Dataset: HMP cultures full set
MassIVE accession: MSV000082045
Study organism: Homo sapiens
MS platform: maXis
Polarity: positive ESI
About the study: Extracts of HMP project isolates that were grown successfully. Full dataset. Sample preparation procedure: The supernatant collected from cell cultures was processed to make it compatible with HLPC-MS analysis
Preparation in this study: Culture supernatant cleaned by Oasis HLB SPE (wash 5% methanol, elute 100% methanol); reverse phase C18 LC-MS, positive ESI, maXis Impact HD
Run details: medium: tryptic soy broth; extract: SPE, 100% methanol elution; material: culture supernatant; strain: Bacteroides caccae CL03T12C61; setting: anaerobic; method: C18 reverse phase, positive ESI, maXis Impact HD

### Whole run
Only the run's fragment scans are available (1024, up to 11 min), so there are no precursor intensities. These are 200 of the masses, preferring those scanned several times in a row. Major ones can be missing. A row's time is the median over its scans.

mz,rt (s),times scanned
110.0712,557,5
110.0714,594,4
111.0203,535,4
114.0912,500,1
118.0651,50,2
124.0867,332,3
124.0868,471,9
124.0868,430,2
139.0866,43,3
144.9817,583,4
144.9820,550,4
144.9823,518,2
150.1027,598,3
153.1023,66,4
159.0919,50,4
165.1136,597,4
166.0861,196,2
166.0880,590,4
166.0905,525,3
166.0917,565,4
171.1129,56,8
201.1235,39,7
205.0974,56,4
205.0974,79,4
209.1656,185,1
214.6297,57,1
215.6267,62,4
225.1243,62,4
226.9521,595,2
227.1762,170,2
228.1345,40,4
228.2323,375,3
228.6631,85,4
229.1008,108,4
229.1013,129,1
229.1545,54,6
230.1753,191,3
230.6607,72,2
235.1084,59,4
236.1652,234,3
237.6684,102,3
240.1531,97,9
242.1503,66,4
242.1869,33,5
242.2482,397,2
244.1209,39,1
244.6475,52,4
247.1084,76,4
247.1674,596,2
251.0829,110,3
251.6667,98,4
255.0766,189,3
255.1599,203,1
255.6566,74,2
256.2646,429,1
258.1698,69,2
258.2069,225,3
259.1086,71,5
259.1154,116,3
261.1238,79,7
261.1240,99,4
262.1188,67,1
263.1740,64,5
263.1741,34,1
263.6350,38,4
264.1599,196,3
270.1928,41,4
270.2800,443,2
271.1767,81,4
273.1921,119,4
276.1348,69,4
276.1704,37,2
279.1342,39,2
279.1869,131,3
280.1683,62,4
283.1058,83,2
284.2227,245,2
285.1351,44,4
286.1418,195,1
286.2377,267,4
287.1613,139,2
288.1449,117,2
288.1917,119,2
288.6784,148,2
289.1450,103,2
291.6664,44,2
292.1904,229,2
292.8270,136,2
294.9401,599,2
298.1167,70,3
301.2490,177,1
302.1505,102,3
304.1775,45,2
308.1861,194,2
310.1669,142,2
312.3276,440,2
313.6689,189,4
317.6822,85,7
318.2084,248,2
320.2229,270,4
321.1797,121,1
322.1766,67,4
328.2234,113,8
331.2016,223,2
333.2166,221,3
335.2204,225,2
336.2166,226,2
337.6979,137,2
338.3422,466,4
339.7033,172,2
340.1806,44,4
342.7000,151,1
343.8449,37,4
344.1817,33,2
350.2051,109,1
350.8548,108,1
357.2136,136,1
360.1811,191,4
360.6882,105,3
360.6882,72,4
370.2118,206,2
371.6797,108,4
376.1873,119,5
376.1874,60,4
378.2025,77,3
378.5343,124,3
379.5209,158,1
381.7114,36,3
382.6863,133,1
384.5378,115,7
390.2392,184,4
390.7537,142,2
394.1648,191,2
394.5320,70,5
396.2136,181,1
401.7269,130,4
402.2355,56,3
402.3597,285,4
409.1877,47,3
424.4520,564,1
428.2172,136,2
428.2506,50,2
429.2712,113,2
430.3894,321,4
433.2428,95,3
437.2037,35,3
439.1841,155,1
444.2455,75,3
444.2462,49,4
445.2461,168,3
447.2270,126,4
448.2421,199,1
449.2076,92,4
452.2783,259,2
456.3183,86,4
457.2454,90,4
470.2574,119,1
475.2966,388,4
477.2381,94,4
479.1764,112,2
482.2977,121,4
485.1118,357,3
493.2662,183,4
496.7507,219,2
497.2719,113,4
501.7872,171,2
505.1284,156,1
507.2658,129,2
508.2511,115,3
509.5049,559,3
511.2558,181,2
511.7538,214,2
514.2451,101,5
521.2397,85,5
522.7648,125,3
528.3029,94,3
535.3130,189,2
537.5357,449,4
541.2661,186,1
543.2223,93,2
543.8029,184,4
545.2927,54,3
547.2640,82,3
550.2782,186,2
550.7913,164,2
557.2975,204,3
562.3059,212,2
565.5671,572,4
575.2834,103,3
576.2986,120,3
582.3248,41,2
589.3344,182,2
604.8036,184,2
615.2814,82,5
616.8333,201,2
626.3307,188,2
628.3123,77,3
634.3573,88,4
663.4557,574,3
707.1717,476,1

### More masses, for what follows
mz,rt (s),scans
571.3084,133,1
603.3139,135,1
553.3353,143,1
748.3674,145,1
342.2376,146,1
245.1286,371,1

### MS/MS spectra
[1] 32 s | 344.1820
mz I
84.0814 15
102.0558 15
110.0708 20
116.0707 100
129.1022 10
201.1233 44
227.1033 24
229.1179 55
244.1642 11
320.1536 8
[M+H]+ of C15H25N3O6; a weak lead is Val-Glu-Pro, CC(C)C(N)C(=O)NC(CCC(=O)O)C(=O)N1CCCC1C(=O)O or something close to it. Estimated probability 0.61. Class: Carboxylic acids and derivatives.
Annotated peaks: 84.0814: C5H10N+ | 102.0558: C4H8NO2+ | 110.0708: C5H8N3+ | 116.0707: C5H10NO2+ | 129.1022: C6H13N2O+ | 201.1233: C9H17N2O3+ | 227.1033: C10H15N2O4+ | 229.1179: C10H17N2O4+ | 244.1642: C11H22N3O3+

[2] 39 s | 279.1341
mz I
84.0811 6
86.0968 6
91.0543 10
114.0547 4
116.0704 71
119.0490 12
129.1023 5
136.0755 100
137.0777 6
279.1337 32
Putatively tyrosyl-proline (C14H18N2O4, [M+H]+): NC(Cc1ccc(O)cc1)C(=O)N1CCCC1C(=O)O. Class: Organic acids and derivatives > Carboxylic acids and derivatives.
Annotated peaks: 84.0811: C5H10N+ | 86.0968: C5H12N+ | 91.0543: C7H7+ benzyl/tropylium | 114.0547: C5H8NO2+ from *N1CCCC1C(=O)O | 116.0704: C5H10NO2+ from *N1CCCC1C(=O)O | 119.0490: C8H7O+ | 136.0755: C8H10NO+ tyrosine immonium | 279.1337: precursor

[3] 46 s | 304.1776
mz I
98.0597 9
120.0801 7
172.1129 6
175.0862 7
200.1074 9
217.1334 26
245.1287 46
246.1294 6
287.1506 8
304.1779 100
Likely N=C(N)NCCCC1NC(=O)C(Cc2ccccc2)NC1=O or a close isomer (C15H21N5O2, [M+H]+). Estimated probability 0.73. Class: Carboxylic acids and derivatives.
Annotated peaks: 98.0597: C5H8NO+ | 172.1129: C12H14N+ | 175.0862: C10H11N2O+ | 200.1074: C13H14NO+ | 217.1334: C13H17N2O+ | 245.1287: C14H17N2O2+ | 287.1506: C15H19N4O2+ | 304.1779: precursor

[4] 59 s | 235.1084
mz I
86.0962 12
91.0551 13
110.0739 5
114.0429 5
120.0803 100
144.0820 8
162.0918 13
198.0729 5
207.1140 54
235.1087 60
Likely CYCLO(-PHE-SER), O=C1NC(Cc2ccccc2)C(=O)NC1CO or a close isomer (C12H14N2O3, [M+H]+). Estimated probability 0.72. Class: Carboxylic acids and derivatives.
Annotated peaks: 91.0551: C7H7+ | 144.0820: C10H10N+ | 162.0918: C10H12NO+ | 207.1140: C11H15N2O2+ | 235.1087: precursor

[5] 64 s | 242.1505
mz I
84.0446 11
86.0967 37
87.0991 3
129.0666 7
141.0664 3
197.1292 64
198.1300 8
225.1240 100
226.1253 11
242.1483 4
[M+H]+ of C11H19N3O3; a weak lead is CC(C)CC1NC(=O)C(CCC(N)=O)NC1=O or something close to it. Estimated probability 0.62. Class: Carboxylic acids and derivatives.
Annotated peaks: 84.0446: C4H6NO+ | 86.0967: C5H12N+ | 129.0666: C5H9N2O2+ | 197.1292: C10H17N2O2+ | 225.1240: C11H17N2O3+ | 242.1483: precursor

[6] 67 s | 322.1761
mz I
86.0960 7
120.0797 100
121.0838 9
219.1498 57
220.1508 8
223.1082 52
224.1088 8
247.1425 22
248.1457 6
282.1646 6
Likely Val-Phe-Gly, CC(C)C(N)C(=O)NC(Cc1ccccc1)C(=O)NCC(=O)O or a close isomer (C16H23N3O4, [M+H]+). Estimated probability 0.77. Class: Polypeptides.
Annotated peaks: 86.0960: C5H12N+ | 219.1498: C13H19N2O+ | 223.1082: C11H15N2O3+ | 247.1425: C14H19N2O2+

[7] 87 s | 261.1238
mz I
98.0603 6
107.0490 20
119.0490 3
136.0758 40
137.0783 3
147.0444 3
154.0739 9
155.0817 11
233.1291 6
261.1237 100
cyclo(tyrosyl-prolyl), C14H16N2O3, [M+H]+, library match (level 2). SMILES C1(=O)C(Cc2ccc(O)cc2)N=C(O)C2CCCN12. Belongs to Carboxylic acids and derivatives.
Annotated peaks: 98.0603: C5H8NO+ | 107.0490: C7H7O+ hydroxybenzyl | 119.0490: C8H7O+ | 136.0758: C8H10NO+ tyrosine immonium | 147.0444: C9H7O2+ | 154.0739: C7H10N2O2+• | 155.0817: C7H11N2O2+ from *C1N=C(O)C2CCCN2C1=O | 233.1291: C13H17N2O2+ | 261.1237: precursor

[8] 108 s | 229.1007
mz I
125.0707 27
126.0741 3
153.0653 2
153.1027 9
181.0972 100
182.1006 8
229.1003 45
[M+H]+ of C10H16N2O2S; a weak lead is cyclo(methionylpropyl), CSCCC1NC(=O)C2CCCN2C1=O or something close to it. Estimated probability 0.60.
Annotated peaks: 125.0707: C6H9N2O+ | 153.1027: C8H13N2O+ | 181.0972: C9H13N2O2+ | 229.1003: precursor

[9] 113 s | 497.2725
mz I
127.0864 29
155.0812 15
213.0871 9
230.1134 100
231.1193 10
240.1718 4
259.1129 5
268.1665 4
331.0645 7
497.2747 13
[M+H]+ of C22H36N6O7; a weak lead is CCC(C)C(NC(=O)C1CCCN1C(=O)CN)C(=O)N1CCCC1C(=O)NC(CC(N)=O)C(=O)O or something close to it. Estimated probability 0.52. Class: Polypeptides.
Annotated peaks: 127.0864: C6H11N2O+ | 155.0812: C7H11N2O2+ | 230.1134: C9H16N3O4+ | 497.2747: precursor

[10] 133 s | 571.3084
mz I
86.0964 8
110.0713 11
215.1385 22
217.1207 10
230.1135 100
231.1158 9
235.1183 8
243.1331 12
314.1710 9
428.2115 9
[M+H]+ of C25H42N6O9; a weak lead is CCC(C)C(NC(=O)C(N)CCC(=O)O)C(=O)NC(C(=O)N1CCCC1C(=O)NC(CC(N)=O)C(=O)O)C(C)C or something close to it. Estimated probability 0.51.
Candidates for C25H42N6O9 [M+H]+, with the chance of each: CCC(C)C(NC(=O)C(N)CCC(=O)O)C(=O)NC(C(=O)N1CCCC1C(=O)NC(CC(N)=O)C(=O)O)C(C)C, p=0.13 | other, p=0.87
Annotated peaks: 86.0964: C5H12N+ | 110.0713: C5H8N3+ | 215.1385: C10H19N2O3+ | 230.1135: C9H16N3O4+ | 243.1331: C11H19N2O4+ | 314.1710: C14H24N3O5+ | 428.2115: C18H30N5O7+

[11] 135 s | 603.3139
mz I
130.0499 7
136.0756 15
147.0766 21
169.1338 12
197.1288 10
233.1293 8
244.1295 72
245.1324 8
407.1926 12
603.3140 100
Likely CC(C)C(N)C(=O)N1CCCC1C(=O)NC(Cc1ccc(O)cc1)C(=O)N1CCCC1C(=O)NC(CCC(N)=O)C(=O)O or a close isomer (C29H42N6O8, [M+H]+). Estimated probability 0.77. Class: Polypeptides.
Annotated peaks: 130.0499: C5H8NO3+ | 136.0756: C8H10NO+ | 147.0766: C5H11N2O3+ | 169.1338: C9H17N2O+ | 197.1288: C10H17N2O2+ | 233.1293: C13H17N2O2+ | 244.1295: C10H18N3O4+ | 407.1926: C19H27N4O6+ | 603.3140: precursor

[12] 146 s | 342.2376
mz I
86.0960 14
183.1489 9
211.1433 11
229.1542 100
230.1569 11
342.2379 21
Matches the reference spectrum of diprotin A. Formula C17H31N3O4, ion [M+H]+, structure CCC(C)C(N)C(=O)N1CCCC1C(=O)NC(C(=O)O)C(C)CC. Regioisomers cannot be ruled out by MS2. Class: Organic acids and derivatives / Carboxylic acids and derivatives.
Annotated peaks: 86.0960: C5H12N+ | 183.1489: C10H19N2O+ | 211.1433: C11H19N2O2+ | 229.1542: C11H21N2O3+ | 342.2379: precursor

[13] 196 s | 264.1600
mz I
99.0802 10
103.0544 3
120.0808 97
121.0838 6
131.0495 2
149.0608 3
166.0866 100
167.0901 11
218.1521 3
[M+H]+ of Phe-C6:0 (C15H21NO3); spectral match. CCCCCC(=O)NC(Cc1ccccc1)C(=O)O.
Annotated peaks: 99.0802: C6H11O+ from *C(=O)CCCCC | 103.0544: C8H7+ | 131.0495: C9H7O+ | 149.0608: C9H9O2+ from *C(Cc1ccccc1)C(=O)O | 166.0866: C9H12NO2+ from *NC(Cc1ccccc1)C(=O)O

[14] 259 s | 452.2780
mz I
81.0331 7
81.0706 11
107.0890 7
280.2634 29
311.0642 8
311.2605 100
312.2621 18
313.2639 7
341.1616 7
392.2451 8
Lipid: LPE 16:1 (C21H42NO7P, [M+H]+).
Annotated peaks: 81.0331: C5H5O+ | 81.0706: C6H9+ | 280.2634: C18H34NO+

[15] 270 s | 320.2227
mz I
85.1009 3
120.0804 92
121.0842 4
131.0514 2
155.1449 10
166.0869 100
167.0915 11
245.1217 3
Level 2: Phe-C10:0 | C19H29NO3 | [M+H]+ | CCCCCCCCCC(=O)NC(Cc1ccccc1)C(=O)O.
Annotated peaks: 85.1009: C6H13+ | 166.0869: C9H12NO2+ from *NC(Cc1ccccc1)C(=O)O

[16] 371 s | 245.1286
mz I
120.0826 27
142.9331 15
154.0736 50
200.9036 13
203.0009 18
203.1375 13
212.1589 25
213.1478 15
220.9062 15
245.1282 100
[M+H]+ of C14H16N2O2; a weak lead is cyclo(L-Phe-D-Pro), O=C1NC(Cc2ccccc2)C(=O)N2CCCC12 or something close to it. Some main peaks are unassigned, so the spectrum may be mixed.

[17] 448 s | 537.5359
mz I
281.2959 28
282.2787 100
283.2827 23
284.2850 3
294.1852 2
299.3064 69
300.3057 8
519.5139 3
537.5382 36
[M+H]+ of C34H68N2O2; a weak lead is N-[2-(hexadecanoylamino)ethyl]hexadecanamide, CCCCCCCCCCCCCCCC(=O)NCCNC(=O)CCCCCCCCCCCCCCC or something close to it. Estimated probability 0.67. Class: Fatty Acyls.
Annotated peaks: 281.2959: C18H37N2+ | 282.2787: C18H36NO+ | 299.3064: C18H39N2O+ | 537.5382: precursor

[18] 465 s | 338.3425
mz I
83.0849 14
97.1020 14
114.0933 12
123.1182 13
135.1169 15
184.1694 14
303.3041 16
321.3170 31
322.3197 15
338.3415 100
Probably FA 22:1 amide, C22H43NO, as [M+H]+.

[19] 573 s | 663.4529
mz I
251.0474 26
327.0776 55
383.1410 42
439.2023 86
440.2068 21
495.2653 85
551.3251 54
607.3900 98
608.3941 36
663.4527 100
[M+H]+, C42H63O4P, CC(C)(C)c1ccc(OP(=O)(Oc2ccc(C(C)(C)C)cc2C(C)(C)C)Oc2ccc(C(C)(C)C)cc2C(C)(C)C)c(C(C)(C)C)c1, Tris(2,4-di-tert-butylphenyl)phosphate [level 2]. Belongs to Organic phosphoric acids and derivatives.
Annotated peaks: 327.0776: C18H16O4P+ | 383.1410: C22H24O4P+ | 439.2023: C26H32O4P+ | 495.2653: C30H40O4P+ | 551.3251: C34H48O4P+ | 607.3900: C38H56O4P+ | 663.4527: precursor

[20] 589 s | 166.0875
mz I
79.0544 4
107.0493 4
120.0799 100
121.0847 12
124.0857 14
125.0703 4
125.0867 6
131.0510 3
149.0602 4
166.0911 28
Likely Phenylalanine, NC(Cc1ccccc1)C(=O)O (C9H11NO2, [M+H]+). Estimated probability 0.88. Class: Carboxylic acids and derivatives.
Candidates for C9H11NO2 [M+H]+, with the chance of each: Phenylalanine, NC(Cc1ccccc1)C(=O)O, p=0.88 | other, p=0.12
Annotated peaks: 79.0544: C6H7+ from *c1ccccc1 | 107.0493: C7H7O+ | 149.0602: C9H9O2+

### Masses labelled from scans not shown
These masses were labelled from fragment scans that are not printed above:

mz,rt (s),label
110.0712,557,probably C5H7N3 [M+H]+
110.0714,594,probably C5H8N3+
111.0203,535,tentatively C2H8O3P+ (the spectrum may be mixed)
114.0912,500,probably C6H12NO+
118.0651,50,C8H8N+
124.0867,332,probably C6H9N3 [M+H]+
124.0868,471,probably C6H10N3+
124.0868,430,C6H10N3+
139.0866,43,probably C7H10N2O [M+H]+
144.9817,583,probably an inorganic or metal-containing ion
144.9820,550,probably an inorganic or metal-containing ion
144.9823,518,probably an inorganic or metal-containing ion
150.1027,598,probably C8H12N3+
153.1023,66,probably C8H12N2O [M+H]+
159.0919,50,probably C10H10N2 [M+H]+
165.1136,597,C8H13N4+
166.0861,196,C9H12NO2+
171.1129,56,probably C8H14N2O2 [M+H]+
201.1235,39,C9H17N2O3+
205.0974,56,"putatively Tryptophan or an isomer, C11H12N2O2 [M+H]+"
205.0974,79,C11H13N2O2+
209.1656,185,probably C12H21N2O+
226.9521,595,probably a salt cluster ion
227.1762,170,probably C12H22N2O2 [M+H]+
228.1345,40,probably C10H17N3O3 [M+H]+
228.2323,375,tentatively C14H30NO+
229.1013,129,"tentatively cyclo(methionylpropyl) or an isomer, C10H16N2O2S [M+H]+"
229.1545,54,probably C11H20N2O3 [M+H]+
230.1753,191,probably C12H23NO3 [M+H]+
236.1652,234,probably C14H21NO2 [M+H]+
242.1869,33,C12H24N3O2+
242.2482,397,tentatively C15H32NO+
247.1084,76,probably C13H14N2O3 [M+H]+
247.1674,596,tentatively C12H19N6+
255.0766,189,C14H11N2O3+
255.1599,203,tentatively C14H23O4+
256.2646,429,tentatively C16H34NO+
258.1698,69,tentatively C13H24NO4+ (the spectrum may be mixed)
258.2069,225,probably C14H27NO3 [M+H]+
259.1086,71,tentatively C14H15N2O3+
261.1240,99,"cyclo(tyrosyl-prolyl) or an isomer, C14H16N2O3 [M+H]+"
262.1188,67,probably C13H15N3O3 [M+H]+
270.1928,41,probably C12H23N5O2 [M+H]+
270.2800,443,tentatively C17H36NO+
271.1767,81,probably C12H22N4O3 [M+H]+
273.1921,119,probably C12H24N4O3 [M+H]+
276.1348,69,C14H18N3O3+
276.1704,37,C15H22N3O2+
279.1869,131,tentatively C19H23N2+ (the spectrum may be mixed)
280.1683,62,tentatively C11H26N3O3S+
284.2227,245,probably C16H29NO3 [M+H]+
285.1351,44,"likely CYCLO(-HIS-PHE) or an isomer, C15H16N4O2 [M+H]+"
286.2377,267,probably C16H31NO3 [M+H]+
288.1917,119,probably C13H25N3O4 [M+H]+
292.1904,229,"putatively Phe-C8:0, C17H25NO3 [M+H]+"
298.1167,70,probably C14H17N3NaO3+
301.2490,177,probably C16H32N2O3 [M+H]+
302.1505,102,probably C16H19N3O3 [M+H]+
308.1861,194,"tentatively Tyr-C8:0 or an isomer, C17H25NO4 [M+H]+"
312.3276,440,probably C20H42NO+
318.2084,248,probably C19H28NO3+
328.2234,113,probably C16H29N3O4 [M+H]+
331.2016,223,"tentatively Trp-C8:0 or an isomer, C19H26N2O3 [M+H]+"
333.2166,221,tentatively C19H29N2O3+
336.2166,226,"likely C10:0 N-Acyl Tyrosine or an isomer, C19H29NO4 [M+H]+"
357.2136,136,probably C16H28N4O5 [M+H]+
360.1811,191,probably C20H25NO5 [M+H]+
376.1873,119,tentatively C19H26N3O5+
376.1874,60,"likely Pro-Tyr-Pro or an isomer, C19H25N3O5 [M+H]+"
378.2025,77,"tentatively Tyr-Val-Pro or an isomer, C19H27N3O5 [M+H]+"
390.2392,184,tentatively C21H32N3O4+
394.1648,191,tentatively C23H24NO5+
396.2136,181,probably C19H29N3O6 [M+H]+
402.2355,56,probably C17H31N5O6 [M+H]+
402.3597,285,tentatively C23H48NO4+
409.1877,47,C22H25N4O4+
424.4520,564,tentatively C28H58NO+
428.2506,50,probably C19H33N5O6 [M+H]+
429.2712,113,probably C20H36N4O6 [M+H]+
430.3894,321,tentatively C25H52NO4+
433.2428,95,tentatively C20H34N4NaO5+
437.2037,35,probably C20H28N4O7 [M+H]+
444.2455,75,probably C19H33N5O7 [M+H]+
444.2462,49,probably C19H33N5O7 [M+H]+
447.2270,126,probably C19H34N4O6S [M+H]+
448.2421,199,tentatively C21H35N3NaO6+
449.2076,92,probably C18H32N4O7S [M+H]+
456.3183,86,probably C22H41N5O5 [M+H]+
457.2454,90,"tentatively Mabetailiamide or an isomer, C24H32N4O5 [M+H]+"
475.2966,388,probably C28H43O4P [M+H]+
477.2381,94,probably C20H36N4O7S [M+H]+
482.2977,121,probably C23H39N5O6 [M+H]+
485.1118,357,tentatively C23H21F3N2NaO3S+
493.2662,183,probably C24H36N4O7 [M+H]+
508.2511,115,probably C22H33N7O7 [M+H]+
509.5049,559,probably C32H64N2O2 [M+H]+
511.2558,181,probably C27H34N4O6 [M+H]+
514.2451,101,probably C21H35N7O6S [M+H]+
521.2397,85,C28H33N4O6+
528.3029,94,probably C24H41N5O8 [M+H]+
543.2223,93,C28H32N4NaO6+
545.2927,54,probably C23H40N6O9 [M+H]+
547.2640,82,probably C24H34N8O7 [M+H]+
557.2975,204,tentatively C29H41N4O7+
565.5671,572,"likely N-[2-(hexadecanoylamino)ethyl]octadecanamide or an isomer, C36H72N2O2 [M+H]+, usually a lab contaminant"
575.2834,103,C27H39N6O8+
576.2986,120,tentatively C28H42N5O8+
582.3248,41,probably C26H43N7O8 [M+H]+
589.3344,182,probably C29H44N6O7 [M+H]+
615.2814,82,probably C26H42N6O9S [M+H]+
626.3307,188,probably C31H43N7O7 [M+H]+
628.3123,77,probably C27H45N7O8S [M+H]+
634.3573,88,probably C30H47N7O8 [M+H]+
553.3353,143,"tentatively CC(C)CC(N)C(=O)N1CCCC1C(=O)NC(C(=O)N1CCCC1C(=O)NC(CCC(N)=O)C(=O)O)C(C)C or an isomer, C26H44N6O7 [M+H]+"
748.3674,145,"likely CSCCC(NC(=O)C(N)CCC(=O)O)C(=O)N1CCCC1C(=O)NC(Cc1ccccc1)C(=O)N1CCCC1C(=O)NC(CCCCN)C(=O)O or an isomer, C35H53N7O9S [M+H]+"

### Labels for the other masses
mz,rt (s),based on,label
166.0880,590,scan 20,"likely Phenylalanine, C9H11NO2 [M+H]+"
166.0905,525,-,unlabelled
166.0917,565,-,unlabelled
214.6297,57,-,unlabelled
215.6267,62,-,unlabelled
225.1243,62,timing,probably [M+H-NH3]+ of the molecule that gives 242.1503 (tentatively CC(C)CC1NC(=O)C(CCC(N)=O)NC1=O or an isomer)
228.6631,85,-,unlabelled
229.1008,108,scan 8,"tentatively cyclo(methionylpropyl) or an isomer, C10H16N2O2S [M+H]+"
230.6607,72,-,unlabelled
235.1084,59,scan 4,"likely CYCLO(-PHE-SER) or an isomer, C12H14N2O3 [M+H]+"
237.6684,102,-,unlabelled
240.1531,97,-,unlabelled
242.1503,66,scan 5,"tentatively CC(C)CC1NC(=O)C(CCC(N)=O)NC1=O or an isomer, C11H19N3O3 [M+H]+"
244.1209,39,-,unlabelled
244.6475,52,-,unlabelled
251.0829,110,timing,probably [M+Na]+ of the molecule that gives 229.1008 (tentatively cyclo(methionylpropyl) or an isomer)
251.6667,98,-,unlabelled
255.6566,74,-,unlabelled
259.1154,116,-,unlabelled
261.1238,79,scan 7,"putatively cyclo(tyrosyl-prolyl), C14H16N2O3 [M+H]+"
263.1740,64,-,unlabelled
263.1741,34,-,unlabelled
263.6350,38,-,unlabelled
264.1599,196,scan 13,"putatively Phe-C6:0, C15H21NO3 [M+H]+"
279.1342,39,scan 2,"putatively tyrosyl-proline, C14H18N2O4 [M+H]+"
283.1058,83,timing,probably [M+Na]+ of the molecule that gives 261.1238 (putatively cyclo(tyrosyl-prolyl))
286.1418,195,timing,probably [M+Na]+ of the molecule that gives 264.1599 (putatively Phe-C6:0)
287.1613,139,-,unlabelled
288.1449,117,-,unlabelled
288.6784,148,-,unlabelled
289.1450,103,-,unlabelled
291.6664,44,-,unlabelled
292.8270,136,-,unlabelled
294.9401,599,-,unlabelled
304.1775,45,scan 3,"likely N=C(N)NCCCC1NC(=O)C(Cc2ccccc2)NC1=O or an isomer, C15H21N5O2 [M+H]+"
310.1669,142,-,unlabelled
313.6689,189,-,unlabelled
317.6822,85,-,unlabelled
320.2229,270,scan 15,"putatively Phe-C10:0, C19H29NO3 [M+H]+"
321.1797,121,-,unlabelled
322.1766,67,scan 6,"likely Val-Phe-Gly or an isomer, C16H23N3O4 [M+H]+"
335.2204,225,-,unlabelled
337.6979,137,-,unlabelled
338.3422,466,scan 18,"likely FA 22:1 amide, C22H43NO [M+H]+, usually a lab contaminant"
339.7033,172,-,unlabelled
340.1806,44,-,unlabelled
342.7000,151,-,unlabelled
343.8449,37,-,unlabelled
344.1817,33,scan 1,"tentatively Val-Glu-Pro or an isomer, C15H25N3O6 [M+H]+"
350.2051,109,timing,probably [M+Na]+ of the molecule that gives 328.2234 (C16H29N3O4)
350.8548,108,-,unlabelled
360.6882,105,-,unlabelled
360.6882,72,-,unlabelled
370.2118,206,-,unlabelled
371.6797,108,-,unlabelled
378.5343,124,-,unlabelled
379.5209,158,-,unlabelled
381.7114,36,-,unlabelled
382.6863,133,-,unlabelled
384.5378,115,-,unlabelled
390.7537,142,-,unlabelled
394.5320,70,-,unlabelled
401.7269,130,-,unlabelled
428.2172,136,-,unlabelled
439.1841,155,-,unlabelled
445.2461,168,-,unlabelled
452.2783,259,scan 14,"LPE 16:1, C21H42NO7P [M+H]+"
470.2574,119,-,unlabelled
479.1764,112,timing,probably [2M+Na]+ of the molecule that gives 229.1008 (tentatively cyclo(methionylpropyl) or an isomer)
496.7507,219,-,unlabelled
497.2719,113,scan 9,"tentatively CCC(C)C(NC(=O)C1CCCN1C(=O)CN)C(=O)N1CCCC1C(=O)NC(CC(N)=O)C(=O)O or an isomer, C22H36N6O7 [M+H]+"
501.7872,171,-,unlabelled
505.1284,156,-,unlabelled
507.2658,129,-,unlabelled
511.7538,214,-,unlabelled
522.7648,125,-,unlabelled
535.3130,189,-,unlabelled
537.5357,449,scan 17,"tentatively N-[2-(hexadecanoylamino)ethyl]hexadecanamide or an isomer, C34H68N2O2 [M+H]+, usually a lab contaminant"
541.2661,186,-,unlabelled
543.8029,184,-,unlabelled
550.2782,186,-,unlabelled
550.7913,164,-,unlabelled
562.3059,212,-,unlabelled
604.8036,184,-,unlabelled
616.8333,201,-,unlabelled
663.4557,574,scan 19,"putatively Tris(2,4-di-tert-butylphenyl)phosphate, C42H63O4P [M+H]+, usually a lab contaminant"
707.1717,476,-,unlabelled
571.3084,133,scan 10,"tentatively CCC(C)C(NC(=O)C(N)CCC(=O)O)C(=O)NC(C(=O)N1CCCC1C(=O)NC(CC(N)=O)C(=O)O)C(C)C or an isomer, C25H42N6O9 [M+H]+"
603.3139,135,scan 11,"likely CC(C)C(N)C(=O)N1CCCC1C(=O)NC(Cc1ccc(O)cc1)C(=O)N1CCCC1C(=O)NC(CCC(N)=O)C(=O)O or an isomer, C29H42N6O8 [M+H]+"
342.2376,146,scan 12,"putatively diprotin A or an isomer, C17H31N3O4 [M+H]+"
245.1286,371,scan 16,"tentatively cyclo(L-Phe-D-Pro) or an isomer, C14H16N2O2 [M+H]+ (the spectrum may be mixed)"

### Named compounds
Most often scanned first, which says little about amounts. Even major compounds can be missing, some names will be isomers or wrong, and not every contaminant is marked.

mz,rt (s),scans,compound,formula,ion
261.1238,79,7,putatively cyclo(tyrosyl-prolyl),C14H16N2O3,[M+H]+
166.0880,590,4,likely Phenylalanine,C9H11NO2,[M+H]+
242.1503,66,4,tentatively CC(C)CC1NC(=O)C(CCC(N)=O)NC1=O or an isomer,C11H19N3O3,[M+H]+
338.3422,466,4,"likely FA 22:1 amide, usually a lab contaminant",C22H43NO,[M+H]+
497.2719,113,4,tentatively CCC(C)C(NC(=O)C1CCCN1C(=O)CN)C(=O)N1CCCC1C(=O)NC(CC(N)=O)C(=O)O or an isomer,C22H36N6O7,[M+H]+
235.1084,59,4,likely CYCLO(-PHE-SER) or an isomer,C12H14N2O3,[M+H]+
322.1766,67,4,likely Val-Phe-Gly or an isomer,C16H23N3O4,[M+H]+
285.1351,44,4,likely CYCLO(-HIS-PHE) or an isomer,C15H16N4O2,[M+H]+
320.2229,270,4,putatively Phe-C10:0,C19H29NO3,[M+H]+
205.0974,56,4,putatively Tryptophan or an isomer,C11H12N2O2,[M+H]+
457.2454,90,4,tentatively Mabetailiamide or an isomer,C24H32N4O5,[M+H]+
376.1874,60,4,likely Pro-Tyr-Pro or an isomer,C19H25N3O5,[M+H]+
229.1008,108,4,tentatively cyclo(methionylpropyl) or an isomer,C10H16N2O2S,[M+H]+
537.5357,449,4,"tentatively N-[2-(hexadecanoylamino)ethyl]hexadecanamide or an isomer, usually a lab contaminant",C34H68N2O2,[M+H]+
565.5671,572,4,"likely N-[2-(hexadecanoylamino)ethyl]octadecanamide or an isomer, usually a lab contaminant",C36H72N2O2,[M+H]+
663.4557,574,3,"putatively Tris(2,4-di-tert-butylphenyl)phosphate, usually a lab contaminant",C42H63O4P,[M+H]+
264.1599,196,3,putatively Phe-C6:0,C15H21NO3,[M+H]+
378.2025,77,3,tentatively Tyr-Val-Pro or an isomer,C19H27N3O5,[M+H]+
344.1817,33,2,tentatively Val-Glu-Pro or an isomer,C15H25N3O6,[M+H]+
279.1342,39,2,putatively tyrosyl-proline,C14H18N2O4,[M+H]+
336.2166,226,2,likely C10:0 N-Acyl Tyrosine or an isomer,C19H29NO4,[M+H]+
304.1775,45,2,likely N=C(N)NCCCC1NC(=O)C(Cc2ccccc2)NC1=O or an isomer,C15H21N5O2,[M+H]+
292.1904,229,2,putatively Phe-C8:0,C17H25NO3,[M+H]+
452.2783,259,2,LPE 16:1,C21H42NO7P,[M+H]+
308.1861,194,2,tentatively Tyr-C8:0 or an isomer,C17H25NO4,[M+H]+
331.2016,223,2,tentatively Trp-C8:0 or an isomer,C19H26N2O3,[M+H]+
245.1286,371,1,tentatively cyclo(L-Phe-D-Pro) or an isomer (the spectrum may be mixed),C14H16N2O2,[M+H]+
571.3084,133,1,tentatively CCC(C)C(NC(=O)C(N)CCC(=O)O)C(=O)NC(C(=O)N1CCCC1C(=O)NC(CC(N)=O)C(=O)O)C(C)C or an isomer,C25H42N6O9,[M+H]+
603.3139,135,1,likely CC(C)C(N)C(=O)N1CCCC1C(=O)NC(Cc1ccc(O)cc1)C(=O)N1CCCC1C(=O)NC(CCC(N)=O)C(=O)O or an isomer,C29H42N6O8,[M+H]+
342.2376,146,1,putatively diprotin A or an isomer,C17H31N3O4,[M+H]+
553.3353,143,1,tentatively CC(C)CC(N)C(=O)N1CCCC1C(=O)NC(C(=O)N1CCCC1C(=O)NC(CCC(N)=O)C(=O)O)C(C)C or an isomer,C26H44N6O7,[M+H]+
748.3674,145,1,likely CSCCC(NC(=O)C(N)CCC(=O)O)C(=O)N1CCCC1C(=O)NC(Cc1ccccc1)C(=O)N1CCCC1C(=O)NC(CCCCN)C(=O)O or an isomer,C35H53N7O9S,[M+H]+